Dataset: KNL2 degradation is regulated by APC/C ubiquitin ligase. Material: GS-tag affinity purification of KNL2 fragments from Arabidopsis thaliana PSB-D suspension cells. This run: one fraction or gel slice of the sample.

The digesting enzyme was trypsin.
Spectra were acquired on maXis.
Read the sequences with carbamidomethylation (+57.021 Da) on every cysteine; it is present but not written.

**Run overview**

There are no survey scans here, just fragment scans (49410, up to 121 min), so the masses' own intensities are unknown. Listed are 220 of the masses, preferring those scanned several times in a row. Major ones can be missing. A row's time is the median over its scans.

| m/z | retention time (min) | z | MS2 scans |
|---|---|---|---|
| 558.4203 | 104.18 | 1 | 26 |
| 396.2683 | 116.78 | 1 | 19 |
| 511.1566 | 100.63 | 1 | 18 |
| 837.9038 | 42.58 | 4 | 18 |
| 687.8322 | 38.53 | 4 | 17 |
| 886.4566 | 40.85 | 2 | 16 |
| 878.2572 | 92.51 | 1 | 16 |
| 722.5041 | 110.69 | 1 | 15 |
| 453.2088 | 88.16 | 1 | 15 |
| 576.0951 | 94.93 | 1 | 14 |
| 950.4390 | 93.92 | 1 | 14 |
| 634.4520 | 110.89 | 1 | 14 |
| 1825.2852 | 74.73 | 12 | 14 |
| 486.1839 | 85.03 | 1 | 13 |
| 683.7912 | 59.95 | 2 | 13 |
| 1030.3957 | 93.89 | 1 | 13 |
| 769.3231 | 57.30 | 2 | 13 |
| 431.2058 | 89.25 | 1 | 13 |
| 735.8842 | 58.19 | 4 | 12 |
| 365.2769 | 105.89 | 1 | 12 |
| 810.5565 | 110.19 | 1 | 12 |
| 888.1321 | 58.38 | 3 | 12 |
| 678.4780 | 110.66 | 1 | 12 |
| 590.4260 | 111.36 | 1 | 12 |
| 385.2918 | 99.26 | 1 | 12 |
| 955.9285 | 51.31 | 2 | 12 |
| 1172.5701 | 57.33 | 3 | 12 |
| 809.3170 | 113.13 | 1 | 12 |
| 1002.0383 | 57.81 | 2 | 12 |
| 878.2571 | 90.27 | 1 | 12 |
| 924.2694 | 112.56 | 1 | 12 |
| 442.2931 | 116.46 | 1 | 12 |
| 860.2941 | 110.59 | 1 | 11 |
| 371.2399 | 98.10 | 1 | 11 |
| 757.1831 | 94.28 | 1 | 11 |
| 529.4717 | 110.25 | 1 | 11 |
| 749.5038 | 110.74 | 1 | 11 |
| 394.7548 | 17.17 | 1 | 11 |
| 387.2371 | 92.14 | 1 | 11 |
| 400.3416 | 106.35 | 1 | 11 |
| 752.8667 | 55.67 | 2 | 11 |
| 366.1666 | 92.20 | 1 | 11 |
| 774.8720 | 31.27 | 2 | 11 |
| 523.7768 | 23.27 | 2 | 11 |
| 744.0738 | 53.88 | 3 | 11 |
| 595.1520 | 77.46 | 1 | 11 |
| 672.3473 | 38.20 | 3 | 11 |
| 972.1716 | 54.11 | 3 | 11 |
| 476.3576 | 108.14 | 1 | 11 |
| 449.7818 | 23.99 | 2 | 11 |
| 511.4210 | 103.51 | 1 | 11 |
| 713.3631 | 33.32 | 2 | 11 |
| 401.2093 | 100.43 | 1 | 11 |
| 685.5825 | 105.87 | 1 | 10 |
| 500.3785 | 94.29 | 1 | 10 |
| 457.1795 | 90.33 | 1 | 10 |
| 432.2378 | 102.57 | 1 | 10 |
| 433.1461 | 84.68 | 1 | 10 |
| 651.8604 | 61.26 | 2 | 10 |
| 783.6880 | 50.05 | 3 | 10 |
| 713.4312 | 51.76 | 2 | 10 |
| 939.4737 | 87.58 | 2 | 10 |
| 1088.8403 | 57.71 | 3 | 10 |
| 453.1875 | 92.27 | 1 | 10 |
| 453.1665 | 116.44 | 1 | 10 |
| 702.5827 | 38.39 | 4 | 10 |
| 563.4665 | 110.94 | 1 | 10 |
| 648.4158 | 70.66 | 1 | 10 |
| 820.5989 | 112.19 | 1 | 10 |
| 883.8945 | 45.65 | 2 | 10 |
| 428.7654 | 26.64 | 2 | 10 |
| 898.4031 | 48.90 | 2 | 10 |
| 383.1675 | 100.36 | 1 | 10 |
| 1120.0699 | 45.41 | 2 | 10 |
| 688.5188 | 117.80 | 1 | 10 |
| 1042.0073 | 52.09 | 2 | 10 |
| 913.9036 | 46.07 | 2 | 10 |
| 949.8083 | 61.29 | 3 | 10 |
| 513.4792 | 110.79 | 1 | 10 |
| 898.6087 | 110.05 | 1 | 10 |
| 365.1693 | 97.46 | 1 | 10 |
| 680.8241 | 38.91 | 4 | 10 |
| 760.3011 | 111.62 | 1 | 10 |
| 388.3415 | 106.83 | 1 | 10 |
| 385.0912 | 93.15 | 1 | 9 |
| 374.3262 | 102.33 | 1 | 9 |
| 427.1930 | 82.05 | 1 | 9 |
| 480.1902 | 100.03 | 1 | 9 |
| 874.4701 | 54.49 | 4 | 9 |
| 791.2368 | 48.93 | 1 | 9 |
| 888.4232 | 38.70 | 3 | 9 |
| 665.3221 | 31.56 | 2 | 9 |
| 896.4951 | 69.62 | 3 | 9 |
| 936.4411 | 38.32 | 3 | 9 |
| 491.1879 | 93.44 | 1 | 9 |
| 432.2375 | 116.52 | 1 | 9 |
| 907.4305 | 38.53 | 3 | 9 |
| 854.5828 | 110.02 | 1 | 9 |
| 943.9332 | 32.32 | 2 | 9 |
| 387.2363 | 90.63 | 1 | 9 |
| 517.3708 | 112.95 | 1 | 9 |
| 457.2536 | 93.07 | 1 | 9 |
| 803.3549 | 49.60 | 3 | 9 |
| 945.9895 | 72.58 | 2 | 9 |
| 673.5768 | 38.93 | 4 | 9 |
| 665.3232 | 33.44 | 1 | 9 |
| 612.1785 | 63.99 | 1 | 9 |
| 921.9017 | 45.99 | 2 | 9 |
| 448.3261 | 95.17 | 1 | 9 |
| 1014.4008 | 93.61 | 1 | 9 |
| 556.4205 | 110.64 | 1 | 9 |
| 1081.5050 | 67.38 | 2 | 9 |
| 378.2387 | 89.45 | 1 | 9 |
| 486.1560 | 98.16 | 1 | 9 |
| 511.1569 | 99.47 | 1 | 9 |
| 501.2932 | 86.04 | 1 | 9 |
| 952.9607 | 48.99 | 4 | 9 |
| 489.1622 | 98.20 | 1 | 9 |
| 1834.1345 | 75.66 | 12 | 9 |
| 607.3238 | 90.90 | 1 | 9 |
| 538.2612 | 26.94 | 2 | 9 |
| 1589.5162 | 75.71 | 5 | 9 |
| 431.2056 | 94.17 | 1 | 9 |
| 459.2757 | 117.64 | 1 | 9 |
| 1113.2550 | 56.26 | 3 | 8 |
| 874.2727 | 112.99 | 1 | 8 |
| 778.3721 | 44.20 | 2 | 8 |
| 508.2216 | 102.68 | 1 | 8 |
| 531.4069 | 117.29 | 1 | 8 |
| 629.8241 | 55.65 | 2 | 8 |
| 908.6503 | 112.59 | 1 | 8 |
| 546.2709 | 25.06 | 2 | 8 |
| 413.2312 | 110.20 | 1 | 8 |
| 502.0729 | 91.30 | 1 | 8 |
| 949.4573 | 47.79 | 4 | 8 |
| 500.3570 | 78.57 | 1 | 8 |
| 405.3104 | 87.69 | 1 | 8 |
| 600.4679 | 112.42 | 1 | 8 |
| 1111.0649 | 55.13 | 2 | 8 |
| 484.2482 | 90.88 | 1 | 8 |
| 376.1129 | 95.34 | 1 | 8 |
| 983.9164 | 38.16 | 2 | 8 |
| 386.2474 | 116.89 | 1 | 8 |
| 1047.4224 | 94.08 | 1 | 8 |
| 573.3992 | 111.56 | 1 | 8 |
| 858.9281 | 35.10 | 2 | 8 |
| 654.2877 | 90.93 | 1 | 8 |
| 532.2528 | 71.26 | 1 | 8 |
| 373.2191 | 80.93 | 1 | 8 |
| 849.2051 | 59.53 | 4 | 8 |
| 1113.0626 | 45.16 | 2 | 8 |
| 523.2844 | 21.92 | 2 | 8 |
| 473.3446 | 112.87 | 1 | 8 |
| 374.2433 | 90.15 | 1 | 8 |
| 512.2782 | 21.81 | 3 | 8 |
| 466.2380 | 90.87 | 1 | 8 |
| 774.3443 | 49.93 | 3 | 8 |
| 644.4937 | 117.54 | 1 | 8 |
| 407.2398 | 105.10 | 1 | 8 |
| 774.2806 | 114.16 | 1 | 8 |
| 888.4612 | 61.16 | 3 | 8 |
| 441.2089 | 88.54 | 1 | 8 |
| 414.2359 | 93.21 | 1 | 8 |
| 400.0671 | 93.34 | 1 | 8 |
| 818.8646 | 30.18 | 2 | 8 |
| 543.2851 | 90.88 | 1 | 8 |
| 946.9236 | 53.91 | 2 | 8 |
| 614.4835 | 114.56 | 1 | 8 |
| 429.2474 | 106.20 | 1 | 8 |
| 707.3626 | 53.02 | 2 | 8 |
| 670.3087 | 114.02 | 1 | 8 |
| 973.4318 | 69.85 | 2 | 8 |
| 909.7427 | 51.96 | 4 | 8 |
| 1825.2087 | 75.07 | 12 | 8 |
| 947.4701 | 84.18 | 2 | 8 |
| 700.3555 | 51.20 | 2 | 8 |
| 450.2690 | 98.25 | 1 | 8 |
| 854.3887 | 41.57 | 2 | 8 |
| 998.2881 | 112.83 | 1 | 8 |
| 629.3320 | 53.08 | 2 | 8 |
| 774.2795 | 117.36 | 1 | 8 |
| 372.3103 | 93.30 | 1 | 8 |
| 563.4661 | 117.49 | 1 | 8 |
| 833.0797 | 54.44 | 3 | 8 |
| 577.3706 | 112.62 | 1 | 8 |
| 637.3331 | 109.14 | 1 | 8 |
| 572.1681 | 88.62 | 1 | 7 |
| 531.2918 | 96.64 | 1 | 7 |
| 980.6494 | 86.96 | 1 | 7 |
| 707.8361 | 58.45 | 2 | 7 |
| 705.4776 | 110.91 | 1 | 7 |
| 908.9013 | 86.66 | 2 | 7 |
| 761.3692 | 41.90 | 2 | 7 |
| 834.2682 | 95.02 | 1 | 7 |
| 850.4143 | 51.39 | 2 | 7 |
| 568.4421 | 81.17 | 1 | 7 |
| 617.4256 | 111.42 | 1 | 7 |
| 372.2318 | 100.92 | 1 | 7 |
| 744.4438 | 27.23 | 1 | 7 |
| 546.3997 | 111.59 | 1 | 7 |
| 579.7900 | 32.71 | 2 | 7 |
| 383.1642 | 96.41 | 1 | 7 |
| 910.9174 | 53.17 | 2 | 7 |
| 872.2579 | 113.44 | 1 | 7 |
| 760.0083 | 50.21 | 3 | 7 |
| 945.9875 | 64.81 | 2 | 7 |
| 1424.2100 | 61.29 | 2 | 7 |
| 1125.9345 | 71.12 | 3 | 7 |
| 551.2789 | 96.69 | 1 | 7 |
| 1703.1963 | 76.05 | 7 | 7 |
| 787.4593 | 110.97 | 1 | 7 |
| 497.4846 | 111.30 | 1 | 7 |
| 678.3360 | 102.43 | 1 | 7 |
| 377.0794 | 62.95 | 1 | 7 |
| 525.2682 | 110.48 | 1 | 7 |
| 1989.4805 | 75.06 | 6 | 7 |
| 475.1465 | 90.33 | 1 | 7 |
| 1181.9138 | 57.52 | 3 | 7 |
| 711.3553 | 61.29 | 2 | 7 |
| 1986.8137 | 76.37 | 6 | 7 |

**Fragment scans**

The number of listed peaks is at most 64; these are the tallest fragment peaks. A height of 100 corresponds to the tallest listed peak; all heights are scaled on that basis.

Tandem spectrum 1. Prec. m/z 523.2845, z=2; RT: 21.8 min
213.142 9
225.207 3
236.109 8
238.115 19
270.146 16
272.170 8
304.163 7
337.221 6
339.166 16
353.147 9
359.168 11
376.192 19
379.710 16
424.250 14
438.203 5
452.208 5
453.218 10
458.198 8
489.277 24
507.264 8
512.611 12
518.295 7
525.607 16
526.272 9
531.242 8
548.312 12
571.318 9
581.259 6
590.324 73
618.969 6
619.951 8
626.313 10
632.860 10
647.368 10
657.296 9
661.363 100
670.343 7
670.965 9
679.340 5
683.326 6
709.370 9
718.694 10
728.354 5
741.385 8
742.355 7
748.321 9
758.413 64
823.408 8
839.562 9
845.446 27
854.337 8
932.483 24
Shortlist:
1. LSSPATLNSR | 99%
From: Trypsin (P00761, Sus scrofa), a common contaminant
Assigned peaks:
213.142 9 ?
225.207 3 ?
236.109 8 ?
238.115 19 ?
270.146 16 b_3-H2O
272.170 8 ?
304.163 7 ?
337.221 6 ?
339.166 16 ?
353.147 9 ?
359.168 11 y_3-NH3
376.192 19 y_3
379.710 16 y_7++
424.250 14 ?
438.203 5 ?
452.208 5 ?
453.218 10 ?
458.198 8 ?
489.277 24 y_4
507.264 8 ?
512.611 12 ?
518.295 7 ?
525.607 16 ?
526.272 9 ?
531.242 8 ?
548.312 12 ?
571.318 9 ?
581.259 6 ?
590.324 73 y_5
618.969 6 ?
619.951 8 ?
626.313 10 ?
632.860 10 ?
647.368 10 ?
657.296 9 ?
661.363 100 y_6
670.343 7 ?
670.965 9 ?
679.340 5 ?
683.326 6 ?
709.370 9 ?
718.694 10 ?
728.354 5 ?
741.385 8 y_7-NH3
742.355 7 ?
748.321 9 ?
758.413 64 y_7
823.408 8 ?
839.562 9 ?
845.446 27 y_8
854.337 8 ?
932.483 24 y_9

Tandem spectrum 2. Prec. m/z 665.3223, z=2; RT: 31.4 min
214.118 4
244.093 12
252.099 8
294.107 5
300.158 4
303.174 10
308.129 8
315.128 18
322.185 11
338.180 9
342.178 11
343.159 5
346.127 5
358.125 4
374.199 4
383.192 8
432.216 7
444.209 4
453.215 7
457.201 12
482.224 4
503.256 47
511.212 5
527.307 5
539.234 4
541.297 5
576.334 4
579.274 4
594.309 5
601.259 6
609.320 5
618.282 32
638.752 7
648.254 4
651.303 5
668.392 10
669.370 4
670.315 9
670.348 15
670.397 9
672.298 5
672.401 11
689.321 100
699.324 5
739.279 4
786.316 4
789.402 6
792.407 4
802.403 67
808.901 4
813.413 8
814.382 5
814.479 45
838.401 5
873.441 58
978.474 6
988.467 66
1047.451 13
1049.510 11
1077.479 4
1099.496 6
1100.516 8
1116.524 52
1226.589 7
Shortlist:
1. NVQDAIADAEQR | 99%
From: Keratin, type II cytoskeletal 2 epidermal (KRT2, P35908, Homo sapiens) (or a close relative), a common contaminant
Assigned peaks:
214.118 4 b_2
244.093 12 internal QD
252.099 8 ?
294.107 5 ?
300.158 4 ?
303.174 10 y_2
308.129 8 ?
315.128 18 internal QDA
322.185 11 ?
338.180 9 ?
342.178 11 b_3
343.159 5 internal VQD
346.127 5 ?
358.125 4 ?
374.199 4 ?
383.192 8 ?
432.216 7 y_3
444.209 4 ?
453.215 7 ?
457.201 12 b_4
482.224 4 ?
503.256 47 y_4
511.212 5 b_5-NH3
527.307 5 ?
539.234 4 ?
541.297 5 ?
576.334 4 ?
579.274 4 ?
594.309 5 ?
601.259 6 y_5-NH3
609.320 5 ?
618.282 32 y_5
638.752 7 ?
648.254 4 ?
651.303 5 ?
668.392 10 ?
669.370 4 ?
670.315 9 ?
670.348 15 ?
670.397 9 ?
672.298 5 y_6-NH3
672.401 11 ?
689.321 100 y_6
699.324 5 ?
739.279 4 ?
786.316 4 ?
789.402 6 ?
792.407 4 ?
802.403 67 y_7
808.901 4 ?
813.413 8 ?
814.382 5 ?
814.479 45 ?
838.401 5 ?
873.441 58 y_8
978.474 6 ?
988.467 66 y_9
1047.451 13 ?
1049.510 11 ?
1077.479 4 ?
1099.496 6 y_10-NH3
1100.516 8 ?
1116.524 52 y_10
1226.589 7 ?

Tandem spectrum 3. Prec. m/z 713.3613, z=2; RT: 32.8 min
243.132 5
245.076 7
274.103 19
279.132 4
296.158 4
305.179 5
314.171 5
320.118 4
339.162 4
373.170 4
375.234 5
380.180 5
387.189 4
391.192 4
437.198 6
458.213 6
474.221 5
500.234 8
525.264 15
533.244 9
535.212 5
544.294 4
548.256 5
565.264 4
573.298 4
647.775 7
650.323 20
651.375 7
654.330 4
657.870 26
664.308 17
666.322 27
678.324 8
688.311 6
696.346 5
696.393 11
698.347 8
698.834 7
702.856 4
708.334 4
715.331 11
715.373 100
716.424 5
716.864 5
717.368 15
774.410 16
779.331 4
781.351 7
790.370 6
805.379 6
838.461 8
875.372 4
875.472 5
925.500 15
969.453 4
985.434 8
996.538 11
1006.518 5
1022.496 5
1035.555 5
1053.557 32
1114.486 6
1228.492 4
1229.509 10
Shortlist:
1. SADVGASTVIGYGTK | 99%
From: Translation initiation factor eIF2B subunit epsilon (At2g34970, O64760)
Assigned peaks:
243.132 5 ?
245.076 7 ?
274.103 19 b_3
279.132 4 ?
296.158 4 ?
305.179 5 y_3
314.171 5 ?
320.118 4 ?
339.162 4 ?
373.170 4 b_4
375.234 5 ?
380.180 5 ?
387.189 4 ?
391.192 4 ?
437.198 6 ?
458.213 6 ?
474.221 5 ?
500.234 8 ?
525.264 15 y_5
533.244 9 ?
535.212 5 ?
544.294 4 ?
548.256 5 ?
565.264 4 ?
573.298 4 ?
647.775 7 ?
650.323 20 ?
651.375 7 ?
654.330 4 ?
657.870 26 ?
664.308 17 ?
666.322 27 ?
678.324 8 ?
688.311 6 ?
696.346 5 ?
696.393 11 ?
698.347 8 ?
698.834 7 ?
702.856 4 ?
708.334 4 ?
715.331 11 ?
715.373 100 ?
716.424 5 ?
716.864 5 ?
717.368 15 ?
774.410 16 ?
779.331 4 ?
781.351 7 ?
790.370 6 ?
805.379 6 ?
838.461 8 y_8
875.372 4 ?
875.472 5 ?
925.500 15 y_9
969.453 4 ?
985.434 8 ?
996.538 11 y_10
1006.518 5 ?
1022.496 5 ?
1035.555 5 y_11-H2O
1053.557 32 y_11
1114.486 6 ?
1228.492 4 ?
1229.509 10 ?

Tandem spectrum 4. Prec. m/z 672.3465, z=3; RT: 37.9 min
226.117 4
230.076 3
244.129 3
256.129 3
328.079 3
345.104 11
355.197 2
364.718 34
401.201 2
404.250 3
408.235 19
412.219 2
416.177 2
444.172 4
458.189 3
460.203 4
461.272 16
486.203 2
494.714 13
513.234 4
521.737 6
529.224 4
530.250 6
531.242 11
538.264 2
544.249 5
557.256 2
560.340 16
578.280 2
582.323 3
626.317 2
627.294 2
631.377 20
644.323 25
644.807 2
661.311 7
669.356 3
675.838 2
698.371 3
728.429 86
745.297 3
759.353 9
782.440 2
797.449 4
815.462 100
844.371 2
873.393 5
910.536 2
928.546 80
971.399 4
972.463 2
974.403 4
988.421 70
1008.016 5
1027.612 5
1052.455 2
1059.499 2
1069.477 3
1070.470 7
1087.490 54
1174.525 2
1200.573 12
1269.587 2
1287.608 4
Shortlist:
1. DKSEAIDNDVISPAVGSGIK | 99%
From: Kinetochore-associated protein KNL-2 homolog (KNL2, F4KCE9)
Assigned peaks:
226.117 4 b_2-H2O
230.076 3 internal DN
244.129 3 b_2
256.129 3 internal SPA
328.079 3 ?
345.104 11 internal DND
355.197 2 internal SPAV
364.718 34 y_8++
401.201 2 internal SEAI
404.250 3 y_4
408.235 19 y_9++
412.219 2 internal PAVGS
416.177 2 ?
444.172 4 internal DNDV
458.189 3 internal IDND
460.203 4 b_4
461.272 16 y_5
486.203 2 b_9-NH3++
494.714 13 b_9++
513.234 4 b_5-H2O
521.737 6 ?
529.224 4 ?
530.250 6 ?
531.242 11 b_5
538.264 2 ?
544.249 5 b_10++
557.256 2 ?
560.340 16 y_6
578.280 2 ?
582.323 3 ?
626.317 2 b_6-H2O
627.294 2 b_6-NH3
631.377 20 y_7
644.323 25 b_6
644.807 2 ?
661.311 7 ?
669.356 3 ?
675.838 2 ?
698.371 3 ?
728.429 86 y_8
745.297 3 ?
759.353 9 b_7
782.440 2 ?
797.449 4 y_9-H2O
815.462 100 y_9
844.371 2 ?
873.393 5 b_8
910.536 2 y_10-H2O
928.546 80 y_10
971.399 4 b_9-NH3
972.463 2 ?
974.403 4 ?
988.421 70 b_9
1008.016 5 precursor++
1027.612 5 y_11
1052.455 2 ?
1059.499 2 a_10
1069.477 3 b_10-H2O
1070.470 7 b_10-NH3
1087.490 54 b_10
1174.525 2 ?
1200.573 12 b_11
1269.587 2 b_12-H2O
1287.608 4 b_12

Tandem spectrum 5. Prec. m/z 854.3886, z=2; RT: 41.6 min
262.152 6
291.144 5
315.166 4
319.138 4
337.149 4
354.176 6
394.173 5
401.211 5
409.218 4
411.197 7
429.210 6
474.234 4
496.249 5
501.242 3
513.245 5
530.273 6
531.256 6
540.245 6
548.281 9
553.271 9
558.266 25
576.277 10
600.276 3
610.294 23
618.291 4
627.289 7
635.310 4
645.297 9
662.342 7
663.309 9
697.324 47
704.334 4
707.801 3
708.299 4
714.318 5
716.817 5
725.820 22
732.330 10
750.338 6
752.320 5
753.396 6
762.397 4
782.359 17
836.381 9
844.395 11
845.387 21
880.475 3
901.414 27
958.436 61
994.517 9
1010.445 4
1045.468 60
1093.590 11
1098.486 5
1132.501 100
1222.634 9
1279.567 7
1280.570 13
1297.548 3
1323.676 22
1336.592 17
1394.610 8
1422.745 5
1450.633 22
Shortlist:
1. GSLGGGFSSGGFSGGSFSR | 99%
From: Keratin, type I cytoskeletal 10 (KRT10, P13645, Homo sapiens) (or a close relative), a common contaminant
Assigned peaks:
262.152 6 y_2
291.144 5 ?
315.166 4 b_4
319.138 4 internal GGGF
337.149 4 ?
354.176 6 b_5-H2O
394.173 5 ?
401.211 5 a_6
409.218 4 y_3
411.197 7 b_6-H2O
429.210 6 b_6
474.234 4 ?
496.249 5 y_4
501.242 3 ?
513.245 5 ?
530.273 6 ?
531.256 6 ?
540.245 6 ?
548.281 9 a_7
553.271 9 y_5
558.266 25 b_7-H2O
576.277 10 b_7
600.276 3 ?
610.294 23 y_6
618.291 4 ?
627.289 7 ?
635.310 4 a_8
645.297 9 b_8-H2O
662.342 7 ?
663.309 9 b_8
697.324 47 y_7
704.334 4 ?
707.801 3 ?
708.299 4 ?
714.318 5 ?
716.817 5 y_16-H2O++
725.820 22 y_16++
732.330 10 b_9-H2O
750.338 6 b_9
752.320 5 ?
753.396 6 ?
762.397 4 ?
782.359 17 y_17++
836.381 9 ?
844.395 11 y_8
845.387 21 precursor-H2O++
880.475 3 ?
901.414 27 y_9
958.436 61 y_10
994.517 9 ?
1010.445 4 ?
1045.468 60 y_11
1093.590 11 ?
1098.486 5 b_13
1132.501 100 y_12
1222.634 9 ?
1279.567 7 y_13
1280.570 13 ?
1297.548 3 ?
1323.676 22 ?
1336.592 17 y_14
1394.610 8 ?
1422.745 5 ?
1450.633 22 y_16

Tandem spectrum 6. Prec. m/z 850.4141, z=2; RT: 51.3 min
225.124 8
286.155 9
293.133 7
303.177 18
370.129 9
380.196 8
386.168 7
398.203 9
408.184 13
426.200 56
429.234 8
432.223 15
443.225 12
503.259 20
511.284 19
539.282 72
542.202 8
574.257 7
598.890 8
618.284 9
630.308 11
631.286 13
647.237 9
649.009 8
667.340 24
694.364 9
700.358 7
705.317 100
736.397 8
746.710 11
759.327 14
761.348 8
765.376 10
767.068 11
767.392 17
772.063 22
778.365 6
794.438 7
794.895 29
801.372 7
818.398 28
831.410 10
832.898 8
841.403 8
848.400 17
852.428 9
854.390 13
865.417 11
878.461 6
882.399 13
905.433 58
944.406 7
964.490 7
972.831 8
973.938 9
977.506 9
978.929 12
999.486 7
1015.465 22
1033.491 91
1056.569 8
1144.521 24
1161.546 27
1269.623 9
Shortlist:
1. [Gln->pyro-Glu]-QISNLQQSISDAEQR | 99%
From: Keratin, type II cytoskeletal 1 (KRT1, P04264, Homo sapiens) (or a close relative), a common contaminant
Assigned peaks:
225.124 8 b_2
286.155 9 y_2-NH3
293.133 7 ?
303.177 18 y_2
370.129 9 ?
380.196 8 ?
386.168 7 ?
398.203 9 a_4
408.184 13 b_4-H2O
426.200 56 b_4
429.234 8 ?
432.223 15 y_3
443.225 12 internal SNLQ
503.259 20 y_4
511.284 19 a_5
539.282 72 b_5
542.202 8 ?
574.257 7 ?
598.890 8 ?
618.284 9 y_5
630.308 11 ?
631.286 13 ?
647.237 9 ?
649.009 8 ?
667.340 24 b_6
694.364 9 ?
700.358 7 ?
705.317 100 y_6
736.397 8 ?
746.710 11 ?
759.327 14 ?
761.348 8 ?
765.376 10 ?
767.068 11 ?
767.392 17 ?
772.063 22 ?
778.365 6 b_7-NH3
794.438 7 ?
794.895 29 y_14++
801.372 7 y_7-NH3
818.398 28 y_7
831.410 10 ?
832.898 8 ?
841.403 8 precursor-H2O++
848.400 17 ?
852.428 9 ?
854.390 13 ?
865.417 11 b_8-NH3
878.461 6 ?
882.399 13 ?
905.433 58 y_8
944.406 7 ?
964.490 7 ?
972.831 8 ?
973.938 9 ?
977.506 9 b_9-H2O
978.929 12 ?
999.486 7 ?
1015.465 22 ?
1033.491 91 y_9
1056.569 8 ?
1144.521 24 y_10-NH3
1161.546 27 y_10
1269.623 9 ?

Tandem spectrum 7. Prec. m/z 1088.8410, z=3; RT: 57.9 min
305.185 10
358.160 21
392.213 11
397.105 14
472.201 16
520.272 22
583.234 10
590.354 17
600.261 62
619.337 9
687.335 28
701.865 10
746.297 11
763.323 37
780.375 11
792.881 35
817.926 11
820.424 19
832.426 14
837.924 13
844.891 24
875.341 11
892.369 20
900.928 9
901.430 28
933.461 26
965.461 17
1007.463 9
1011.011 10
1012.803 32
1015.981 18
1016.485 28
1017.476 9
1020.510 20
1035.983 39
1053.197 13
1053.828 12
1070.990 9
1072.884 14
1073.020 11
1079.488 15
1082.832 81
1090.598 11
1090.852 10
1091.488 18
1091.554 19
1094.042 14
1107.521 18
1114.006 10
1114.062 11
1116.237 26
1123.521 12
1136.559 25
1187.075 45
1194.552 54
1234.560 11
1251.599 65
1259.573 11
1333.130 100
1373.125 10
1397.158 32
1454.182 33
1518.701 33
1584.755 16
Shortlist:
1. DIENQYETQITQIEHEVSSSGQEVQSSAK | 99%
From: Keratin, type I cytoskeletal 9 (KRT9, P35527, Homo sapiens) (or a close relative), a common contaminant
Assigned peaks:
305.185 10 y_3
358.160 21 b_3
392.213 11 y_4
397.105 14 ?
472.201 16 b_4
520.272 22 y_5
583.234 10 b_5-NH3
590.354 17 ?
600.261 62 b_5
619.337 9 y_6
687.335 28 ?
701.865 10 ?
746.297 11 b_6-NH3
763.323 37 b_6
780.375 11 y_15++
792.881 35 ?
817.926 11 ?
820.424 19 ?
832.426 14 ?
837.924 13 ?
844.891 24 y_16++
875.341 11 b_7-NH3
892.369 20 b_7
900.928 9 ?
901.430 28 y_17++
933.461 26 y_9
965.461 17 y_18++
1007.463 9 y_19-NH3++
1011.011 10 ?
1012.803 32 y_27+++
1015.981 18 y_19++
1016.485 28 y_19++ iso1
1017.476 9 ?
1020.510 20 ?
1035.983 39 b_17++
1053.197 13 ?
1053.828 12 ?
1070.990 9 b_18-NH3++
1072.884 14 ?
1073.020 11 ?
1079.488 15 b_18++
1082.832 81 precursor-H2O+++
1090.598 11 ?
1090.852 10 ?
1091.488 18 ?
1091.554 19 ?
1094.042 14 ?
1107.521 18 y_11
1114.006 10 b_19-H2O++
1114.062 11 ?
1116.237 26 ?
1123.521 12 ?
1136.559 25 y_21++
1187.075 45 y_22++
1194.552 54 y_12
1234.560 11 b_10
1251.599 65 y_23++
1259.573 11 ?
1333.130 100 y_24++
1373.125 10 b_24++
1397.158 32 y_25++
1454.182 33 y_26++
1518.701 33 y_27++
1584.755 16 ?

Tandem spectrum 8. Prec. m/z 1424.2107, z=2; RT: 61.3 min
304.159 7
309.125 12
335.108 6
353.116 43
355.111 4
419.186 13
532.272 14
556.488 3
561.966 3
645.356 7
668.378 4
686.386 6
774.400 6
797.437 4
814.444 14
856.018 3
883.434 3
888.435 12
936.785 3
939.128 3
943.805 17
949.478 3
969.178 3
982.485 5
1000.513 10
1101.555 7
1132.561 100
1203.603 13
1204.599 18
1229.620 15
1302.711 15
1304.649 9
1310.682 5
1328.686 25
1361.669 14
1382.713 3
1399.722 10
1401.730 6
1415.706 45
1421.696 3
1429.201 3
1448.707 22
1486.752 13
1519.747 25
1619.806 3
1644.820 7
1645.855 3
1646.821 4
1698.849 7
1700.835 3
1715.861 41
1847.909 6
Shortlist:
1. VTVSLWQGETQVASGTAPFGGEIIDER | 99%
From: Beta-galactosidase (lacZ, P00722, Escherichia coli)
Assigned peaks:
304.159 7 y_2
309.125 12 ?
335.108 6 ?
353.116 43 ?
355.111 4 ?
419.186 13 y_3
532.272 14 y_4
556.488 3 ?
561.966 3 ?
645.356 7 y_5
668.378 4 b_6-H2O
686.386 6 b_6
774.400 6 y_6
797.437 4 ?
814.444 14 b_7
856.018 3 ?
883.434 3 ?
888.435 12 y_8
936.785 3 ?
939.128 3 ?
943.805 17 ?
949.478 3 ?
969.178 3 ?
982.485 5 ?
1000.513 10 b_9
1101.555 7 b_10
1132.561 100 y_10
1203.603 13 y_11
1204.599 18 y_11 iso1
1229.620 15 b_11
1302.711 15 ?
1304.649 9 y_12
1310.682 5 b_12-H2O
1328.686 25 b_12
1361.669 14 y_13
1382.713 3 ?
1399.722 10 b_13
1401.730 6 ?
1415.706 45 precursor-NH3++
1421.696 3 ?
1429.201 3 ?
1448.707 22 y_14
1486.752 13 b_14
1519.747 25 y_15
1619.806 3 ?
1644.820 7 b_16
1645.855 3 ?
1646.821 4 ?
1698.849 7 b_17-NH3
1700.835 3 ?
1715.861 41 b_17
1847.909 6 y_18

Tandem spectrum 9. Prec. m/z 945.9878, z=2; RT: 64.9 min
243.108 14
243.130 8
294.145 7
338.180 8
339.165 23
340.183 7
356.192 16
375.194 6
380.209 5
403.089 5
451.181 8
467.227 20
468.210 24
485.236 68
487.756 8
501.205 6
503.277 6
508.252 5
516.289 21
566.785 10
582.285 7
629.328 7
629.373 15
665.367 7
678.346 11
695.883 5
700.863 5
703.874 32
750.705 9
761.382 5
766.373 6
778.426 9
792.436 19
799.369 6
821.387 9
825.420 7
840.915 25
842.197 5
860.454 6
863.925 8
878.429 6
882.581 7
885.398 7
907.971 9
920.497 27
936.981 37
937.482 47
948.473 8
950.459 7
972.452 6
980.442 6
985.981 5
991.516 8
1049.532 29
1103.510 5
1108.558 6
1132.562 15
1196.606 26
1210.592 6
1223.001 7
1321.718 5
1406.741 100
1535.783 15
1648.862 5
Shortlist:
1. QNLEPLFEQYINNLR | 99%
From: Keratin, type II cytoskeletal 6A (KRT6A, P02538, Homo sapiens) (or a close relative), a common contaminant
Assigned peaks:
243.108 14 b_2
243.130 8 ?
294.145 7 ?
338.180 8 b_3-H2O
339.165 23 b_3-NH3
340.183 7 ?
356.192 16 b_3
375.194 6 ?
380.209 5 ?
403.089 5 ?
451.181 8 ?
467.227 20 b_4-H2O
468.210 24 b_4-NH3
485.236 68 b_4
487.756 8 ?
501.205 6 ?
503.277 6 ?
508.252 5 ?
516.289 21 y_4
566.785 10 ?
582.285 7 b_5
629.328 7 ?
629.373 15 y_5
665.367 7 ?
678.346 11 b_6-NH3
695.883 5 ?
700.863 5 ?
703.874 32 y_11++
750.705 9 ?
761.382 5 ?
766.373 6 ?
778.426 9 ?
792.436 19 y_6
799.369 6 ?
821.387 9 ?
825.420 7 b_7-NH3
840.915 25 ?
842.197 5 ?
860.454 6 ?
863.925 8 ?
878.429 6 ?
882.581 7 ?
885.398 7 ?
907.971 9 ?
920.497 27 y_7
936.981 37 precursor-H2O++
937.482 47 precursor-NH3++
948.473 8 ?
950.459 7 ?
972.452 6 ?
980.442 6 ?
985.981 5 ?
991.516 8 ?
1049.532 29 y_8
1103.510 5 ?
1108.558 6 ?
1132.562 15 ?
1196.606 26 y_9
1210.592 6 ?
1223.001 7 ?
1321.718 5 ?
1406.741 100 y_11
1535.783 15 y_12
1648.862 5 y_13

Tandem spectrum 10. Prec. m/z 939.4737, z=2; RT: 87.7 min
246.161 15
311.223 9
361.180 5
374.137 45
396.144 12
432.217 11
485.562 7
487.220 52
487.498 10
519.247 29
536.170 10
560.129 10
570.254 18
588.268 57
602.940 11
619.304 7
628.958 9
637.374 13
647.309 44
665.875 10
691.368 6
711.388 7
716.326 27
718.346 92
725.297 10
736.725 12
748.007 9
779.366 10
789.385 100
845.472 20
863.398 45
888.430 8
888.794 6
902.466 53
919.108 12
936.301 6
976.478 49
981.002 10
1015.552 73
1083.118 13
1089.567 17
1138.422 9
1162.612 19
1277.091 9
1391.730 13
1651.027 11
Shortlist:
1. [Acetyl]-AMEITQFLLAAQSADAR | 99%
From: Importin N-terminal domain-containing protein (AXX17_At3g08530, A0A178VBV4)
Assigned peaks:
246.161 15 ?
311.223 9 ?
361.180 5 y_3
374.137 45 b_3
396.144 12 ?
432.217 11 y_4
485.562 7 ?
487.220 52 b_4
487.498 10 ?
519.247 29 y_5
536.170 10 ?
560.129 10 ?
570.254 18 b_5-H2O
588.268 57 b_5
602.940 11 ?
619.304 7 ?
628.958 9 ?
637.374 13 ?
647.309 44 y_6
665.875 10 ?
691.368 6 ?
711.388 7 ?
716.326 27 b_6
718.346 92 y_7
725.297 10 ?
736.725 12 ?
748.007 9 ?
779.366 10 ?
789.385 100 y_8
845.472 20 ?
863.398 45 b_7
888.430 8 ?
888.794 6 ?
902.466 53 y_9
919.108 12 ?
936.301 6 ?
976.478 49 b_8
981.002 10 ?
1015.552 73 y_10
1083.118 13 ?
1089.567 17 b_9
1138.422 9 ?
1162.612 19 y_11
1277.091 9 ?
1391.730 13 y_13
1651.027 11 ?

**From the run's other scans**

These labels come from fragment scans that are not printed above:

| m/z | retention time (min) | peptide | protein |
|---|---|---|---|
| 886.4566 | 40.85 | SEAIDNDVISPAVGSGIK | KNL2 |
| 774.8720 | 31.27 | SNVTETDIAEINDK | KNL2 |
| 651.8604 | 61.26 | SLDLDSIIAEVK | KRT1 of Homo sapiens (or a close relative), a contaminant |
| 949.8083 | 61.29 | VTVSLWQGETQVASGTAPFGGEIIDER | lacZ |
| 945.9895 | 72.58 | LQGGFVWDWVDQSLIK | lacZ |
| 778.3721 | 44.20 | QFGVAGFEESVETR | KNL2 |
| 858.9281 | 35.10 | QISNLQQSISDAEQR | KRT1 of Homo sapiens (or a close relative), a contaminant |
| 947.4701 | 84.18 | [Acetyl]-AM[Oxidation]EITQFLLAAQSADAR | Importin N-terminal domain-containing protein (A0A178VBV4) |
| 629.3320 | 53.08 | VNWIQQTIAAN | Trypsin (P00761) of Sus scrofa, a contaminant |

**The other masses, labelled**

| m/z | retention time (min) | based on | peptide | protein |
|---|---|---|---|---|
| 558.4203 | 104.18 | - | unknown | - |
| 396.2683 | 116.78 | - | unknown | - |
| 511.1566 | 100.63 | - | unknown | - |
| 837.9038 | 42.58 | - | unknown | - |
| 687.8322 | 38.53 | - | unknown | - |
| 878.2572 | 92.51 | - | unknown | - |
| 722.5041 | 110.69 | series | probably a PEG-type polymer or detergent, one of a series with steps of C2H4O | - |
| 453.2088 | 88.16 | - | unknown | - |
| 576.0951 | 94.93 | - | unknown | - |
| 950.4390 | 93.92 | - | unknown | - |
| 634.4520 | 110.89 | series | probably a PEG-type polymer or detergent, one of a series with steps of C2H4O | - |
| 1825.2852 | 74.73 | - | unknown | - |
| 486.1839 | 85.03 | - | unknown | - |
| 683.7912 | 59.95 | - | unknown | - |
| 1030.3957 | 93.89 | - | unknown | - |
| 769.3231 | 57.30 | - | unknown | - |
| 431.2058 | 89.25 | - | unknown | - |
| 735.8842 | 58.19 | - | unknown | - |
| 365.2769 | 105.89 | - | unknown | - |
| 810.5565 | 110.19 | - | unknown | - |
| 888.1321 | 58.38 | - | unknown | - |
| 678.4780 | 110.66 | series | probably a PEG-type polymer or detergent, one of a series with steps of C2H4O | - |
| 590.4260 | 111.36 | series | probably a PEG-type polymer or detergent, one of a series with steps of C2H4O | - |
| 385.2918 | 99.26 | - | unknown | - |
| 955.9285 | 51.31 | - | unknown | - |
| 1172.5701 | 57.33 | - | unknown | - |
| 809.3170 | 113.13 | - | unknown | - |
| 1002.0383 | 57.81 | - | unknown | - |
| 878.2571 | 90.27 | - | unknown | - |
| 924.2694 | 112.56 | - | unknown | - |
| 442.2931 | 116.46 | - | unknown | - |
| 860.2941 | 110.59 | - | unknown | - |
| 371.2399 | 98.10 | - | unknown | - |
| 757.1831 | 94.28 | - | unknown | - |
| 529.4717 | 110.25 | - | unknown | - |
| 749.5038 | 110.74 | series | probably a PEG-type polymer or detergent, one of a series with steps of C2H4O | - |
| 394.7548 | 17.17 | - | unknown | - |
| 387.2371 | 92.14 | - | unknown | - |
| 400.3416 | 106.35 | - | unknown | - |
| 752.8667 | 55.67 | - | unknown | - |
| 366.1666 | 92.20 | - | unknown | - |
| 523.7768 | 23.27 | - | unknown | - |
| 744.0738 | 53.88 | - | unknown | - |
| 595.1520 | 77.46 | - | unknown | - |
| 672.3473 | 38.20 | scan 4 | DKSEAIDNDVISPAVGSGIK | KNL2 |
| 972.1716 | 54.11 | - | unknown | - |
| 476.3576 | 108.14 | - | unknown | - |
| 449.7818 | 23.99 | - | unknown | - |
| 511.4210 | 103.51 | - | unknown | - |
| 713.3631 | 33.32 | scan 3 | SADVGASTVIGYGTK | Translation initiation factor eIF2B subunit epsilon (O64760) |
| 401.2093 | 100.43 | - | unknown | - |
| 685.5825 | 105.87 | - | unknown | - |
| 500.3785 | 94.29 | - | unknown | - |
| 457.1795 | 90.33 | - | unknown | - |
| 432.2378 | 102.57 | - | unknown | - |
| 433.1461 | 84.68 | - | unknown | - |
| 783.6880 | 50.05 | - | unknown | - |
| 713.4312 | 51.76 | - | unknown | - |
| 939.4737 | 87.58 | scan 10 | [Acetyl]-AMEITQFLLAAQSADAR | Importin N-terminal domain-containing protein (A0A178VBV4) |
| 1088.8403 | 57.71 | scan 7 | DIENQYETQITQIEHEVSSSGQEVQSSAK | KRT9 of Homo sapiens (or a close relative), a contaminant |
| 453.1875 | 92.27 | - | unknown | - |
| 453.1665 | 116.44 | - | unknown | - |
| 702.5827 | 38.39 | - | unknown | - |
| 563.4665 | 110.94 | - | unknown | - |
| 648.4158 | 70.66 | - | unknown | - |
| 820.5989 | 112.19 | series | probably a PEG-type polymer or detergent, one of a series with steps of C2H4O | - |
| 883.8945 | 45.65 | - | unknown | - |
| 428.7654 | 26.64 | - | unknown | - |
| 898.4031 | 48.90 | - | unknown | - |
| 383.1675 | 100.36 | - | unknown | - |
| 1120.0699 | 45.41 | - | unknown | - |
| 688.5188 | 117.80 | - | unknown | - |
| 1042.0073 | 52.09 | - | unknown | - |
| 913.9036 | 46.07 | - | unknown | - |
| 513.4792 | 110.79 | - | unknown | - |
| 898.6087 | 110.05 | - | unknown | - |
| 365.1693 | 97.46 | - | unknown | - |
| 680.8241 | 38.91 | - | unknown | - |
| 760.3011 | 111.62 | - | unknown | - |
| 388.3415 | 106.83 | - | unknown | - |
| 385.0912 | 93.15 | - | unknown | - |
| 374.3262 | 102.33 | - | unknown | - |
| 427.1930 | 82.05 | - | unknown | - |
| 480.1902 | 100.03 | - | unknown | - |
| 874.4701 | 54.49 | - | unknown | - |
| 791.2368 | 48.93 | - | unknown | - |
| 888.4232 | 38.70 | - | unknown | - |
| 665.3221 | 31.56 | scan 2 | NVQDAIADAEQR | KRT2 of Homo sapiens (or a close relative), a contaminant |
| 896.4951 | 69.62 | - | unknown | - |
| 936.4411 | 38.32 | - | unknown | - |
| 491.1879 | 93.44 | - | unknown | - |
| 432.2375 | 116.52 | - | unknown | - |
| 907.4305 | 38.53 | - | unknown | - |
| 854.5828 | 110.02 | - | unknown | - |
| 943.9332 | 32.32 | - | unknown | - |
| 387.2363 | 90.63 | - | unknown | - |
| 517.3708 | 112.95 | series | probably a PEG-type polymer or detergent, one of a series with steps of C2H4O | - |
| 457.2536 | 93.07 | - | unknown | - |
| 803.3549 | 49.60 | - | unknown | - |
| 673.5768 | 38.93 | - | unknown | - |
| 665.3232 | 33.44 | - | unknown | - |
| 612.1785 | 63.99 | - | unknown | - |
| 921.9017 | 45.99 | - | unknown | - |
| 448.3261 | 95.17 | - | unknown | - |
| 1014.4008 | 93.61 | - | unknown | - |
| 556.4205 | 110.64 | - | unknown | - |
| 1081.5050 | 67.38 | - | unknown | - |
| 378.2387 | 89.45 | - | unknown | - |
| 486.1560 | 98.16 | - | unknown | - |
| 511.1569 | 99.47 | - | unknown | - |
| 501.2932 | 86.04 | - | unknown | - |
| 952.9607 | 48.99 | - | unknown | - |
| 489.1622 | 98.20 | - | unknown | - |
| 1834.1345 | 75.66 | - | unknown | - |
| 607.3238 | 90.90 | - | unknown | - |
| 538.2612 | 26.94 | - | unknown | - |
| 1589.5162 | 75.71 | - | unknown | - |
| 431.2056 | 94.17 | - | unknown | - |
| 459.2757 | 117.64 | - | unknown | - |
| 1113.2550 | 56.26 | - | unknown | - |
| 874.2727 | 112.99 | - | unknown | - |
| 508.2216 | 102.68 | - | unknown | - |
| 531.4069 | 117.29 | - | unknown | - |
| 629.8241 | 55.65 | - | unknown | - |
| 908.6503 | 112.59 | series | probably a PEG-type polymer or detergent, one of a series with steps of C2H4O | - |
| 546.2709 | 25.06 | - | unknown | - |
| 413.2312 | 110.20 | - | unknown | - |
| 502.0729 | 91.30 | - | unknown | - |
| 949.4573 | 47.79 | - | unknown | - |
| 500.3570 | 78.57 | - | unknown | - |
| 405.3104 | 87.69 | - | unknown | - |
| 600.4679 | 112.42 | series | probably a PEG-type polymer or detergent, one of a series with steps of C2H4O | - |
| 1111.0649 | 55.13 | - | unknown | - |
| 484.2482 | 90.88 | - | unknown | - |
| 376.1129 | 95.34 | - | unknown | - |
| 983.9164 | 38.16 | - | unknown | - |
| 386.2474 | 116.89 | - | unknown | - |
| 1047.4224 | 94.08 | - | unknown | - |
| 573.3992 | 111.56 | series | probably a PEG-type polymer or detergent, one of a series with steps of C2H4O | - |
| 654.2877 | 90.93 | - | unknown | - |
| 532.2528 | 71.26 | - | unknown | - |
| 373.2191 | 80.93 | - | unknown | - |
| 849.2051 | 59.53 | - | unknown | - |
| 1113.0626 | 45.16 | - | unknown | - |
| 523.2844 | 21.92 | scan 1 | LSSPATLNSR | Trypsin (P00761) of Sus scrofa, a contaminant |
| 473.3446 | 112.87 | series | probably a PEG-type polymer or detergent, one of a series with steps of C2H4O | - |
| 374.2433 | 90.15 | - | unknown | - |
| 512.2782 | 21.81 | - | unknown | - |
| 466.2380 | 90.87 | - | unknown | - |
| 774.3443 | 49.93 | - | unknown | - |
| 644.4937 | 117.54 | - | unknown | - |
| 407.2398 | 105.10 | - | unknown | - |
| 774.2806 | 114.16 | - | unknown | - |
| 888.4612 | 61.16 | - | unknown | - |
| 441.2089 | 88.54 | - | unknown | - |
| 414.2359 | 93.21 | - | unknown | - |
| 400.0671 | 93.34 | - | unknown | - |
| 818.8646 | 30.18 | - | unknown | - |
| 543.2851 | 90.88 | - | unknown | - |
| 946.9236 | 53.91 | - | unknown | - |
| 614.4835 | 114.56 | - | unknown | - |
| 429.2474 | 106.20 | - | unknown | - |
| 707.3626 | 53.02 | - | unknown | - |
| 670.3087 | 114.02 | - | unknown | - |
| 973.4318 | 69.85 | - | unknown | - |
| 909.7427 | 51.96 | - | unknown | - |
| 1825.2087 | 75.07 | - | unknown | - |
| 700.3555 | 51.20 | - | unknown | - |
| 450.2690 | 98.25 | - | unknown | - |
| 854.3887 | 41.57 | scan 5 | GSLGGGFSSGGFSGGSFSR | KRT10 of Homo sapiens (or a close relative), a contaminant |
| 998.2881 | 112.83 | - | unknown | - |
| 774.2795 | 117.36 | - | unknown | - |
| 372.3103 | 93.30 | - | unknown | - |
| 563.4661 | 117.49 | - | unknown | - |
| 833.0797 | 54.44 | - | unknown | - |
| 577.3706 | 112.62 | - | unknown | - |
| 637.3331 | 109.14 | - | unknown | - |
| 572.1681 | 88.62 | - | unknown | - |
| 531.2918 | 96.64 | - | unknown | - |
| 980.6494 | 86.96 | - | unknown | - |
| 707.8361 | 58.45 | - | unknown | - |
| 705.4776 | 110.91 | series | probably a PEG-type polymer or detergent, one of a series with steps of C2H4O | - |
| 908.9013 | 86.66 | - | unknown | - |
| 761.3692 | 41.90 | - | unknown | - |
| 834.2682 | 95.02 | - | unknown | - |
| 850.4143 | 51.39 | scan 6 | [Gln->pyro-Glu]-QISNLQQSISDAEQR | KRT1 of Homo sapiens (or a close relative), a contaminant |
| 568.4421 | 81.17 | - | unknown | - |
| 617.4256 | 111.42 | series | probably a PEG-type polymer or detergent, one of a series with steps of C2H4O | - |
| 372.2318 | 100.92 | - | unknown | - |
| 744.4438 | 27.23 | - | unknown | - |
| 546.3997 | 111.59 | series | probably a PEG-type polymer or detergent, one of a series with steps of C2H4O | - |
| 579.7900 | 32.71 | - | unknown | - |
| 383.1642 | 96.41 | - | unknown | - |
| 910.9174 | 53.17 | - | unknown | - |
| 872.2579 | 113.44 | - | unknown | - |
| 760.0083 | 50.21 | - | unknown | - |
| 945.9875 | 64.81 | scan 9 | QNLEPLFEQYINNLR | KRT6A of Homo sapiens (or a close relative), a contaminant |
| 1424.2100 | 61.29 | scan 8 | VTVSLWQGETQVASGTAPFGGEIIDER | lacZ |
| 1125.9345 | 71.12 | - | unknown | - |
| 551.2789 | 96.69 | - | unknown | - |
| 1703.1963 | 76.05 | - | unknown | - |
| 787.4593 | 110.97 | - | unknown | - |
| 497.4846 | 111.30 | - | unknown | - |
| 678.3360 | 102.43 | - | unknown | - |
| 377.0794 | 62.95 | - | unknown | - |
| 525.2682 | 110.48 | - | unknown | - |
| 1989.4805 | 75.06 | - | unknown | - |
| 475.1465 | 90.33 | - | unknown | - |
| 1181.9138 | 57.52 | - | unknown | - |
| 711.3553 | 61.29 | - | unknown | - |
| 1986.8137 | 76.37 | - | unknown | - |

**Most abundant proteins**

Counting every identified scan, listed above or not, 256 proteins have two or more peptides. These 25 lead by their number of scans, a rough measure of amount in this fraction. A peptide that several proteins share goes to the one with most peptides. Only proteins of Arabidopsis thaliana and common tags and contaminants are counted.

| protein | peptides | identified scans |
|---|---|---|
| Trypsin (P00761, Sus scrofa), a common contaminant | 20 | 434 |
| Beta-galactosidase (lacZ, P00722, Escherichia coli) | 13 | 417 |
| Keratin, type II cytoskeletal 1 (KRT1, P04264, Homo sapiens), a common contaminant | 25 | 143 |
| Kinetochore-associated protein KNL-2 homolog (KNL2, F4KCE9) | 26 | 141 |
| Chaperone protein ClpC2, chloroplastic (CLPC2, Q9SXJ7) | 31 | 105 |
| Keratin, type I cytoskeletal 10 (KRT10, P13645, Homo sapiens), a common contaminant | 27 | 105 |
| Elongation factor 2 (LOS1, Q9ASR1) | 35 | 103 |
| Keratin, type I cytoskeletal 9 (KRT9, P35527, Homo sapiens), a common contaminant | 20 | 74 |
| Keratin, type II cytoskeletal 2 epidermal (KRT2, P35908, Homo sapiens), a common contaminant | 21 | 68 |
| Heat shock protein 90-2 (HSP90-2, P55737) | 21 | 60 |
| Heat shock 70 kDa protein 7, chloroplastic (HSP70-7, Q9LTX9) | 18 | 52 |
| Serrate RNA effector molecule (SE, Q9ZVD0) | 17 | 46 |
| Heat shock protein 90-5, chloroplastic (HSP90-5, Q9SIF2) | 20 | 38 |
| Clathrin heavy chain 2 (CHC2, Q0WLB5) | 20 | 37 |
| Phospholipase D alpha 1 (PLDALPHA1, Q38882) | 12 | 33 |
| Protein transport protein SEC31 homolog B (SEC31B, Q8L611) | 16 | 31 |
| Importin N-terminal domain-containing protein (AXX17_At3g08530, A0A178VBV4) | 10 | 31 |
| 26S proteasome non-ATPase regulatory subunit 2 homolog A (RPN1A, Q9SIV2) | 12 | 29 |
| Homeobox-leucine zipper protein HDG6 (HDG6, Q9FVI6) | 9 | 29 |
| Coatomer subunit gamma (At4g34450, Q0WW26) | 18 | 26 |
| Heat shock 70 kDa protein 3 (HSP70-3, O65719) | 13 | 26 |
| Keratin, type II cytoskeletal 6A (KRT6A, P02538, Homo sapiens), a common contaminant | 9 | 26 |
| NADH dehydrogenase [ubiquinone] iron-sulfur protein 1, mitochondrial (EMB1467, Q9FGI6) | 11 | 25 |
| Heat shock protein 90-6, mitochondrial (HSP90-6, F4JFN3) | 12 | 23 |
| Heat shock 70 kDa protein 14 (HSP70-14, Q9S7C0) | 15 | 22 |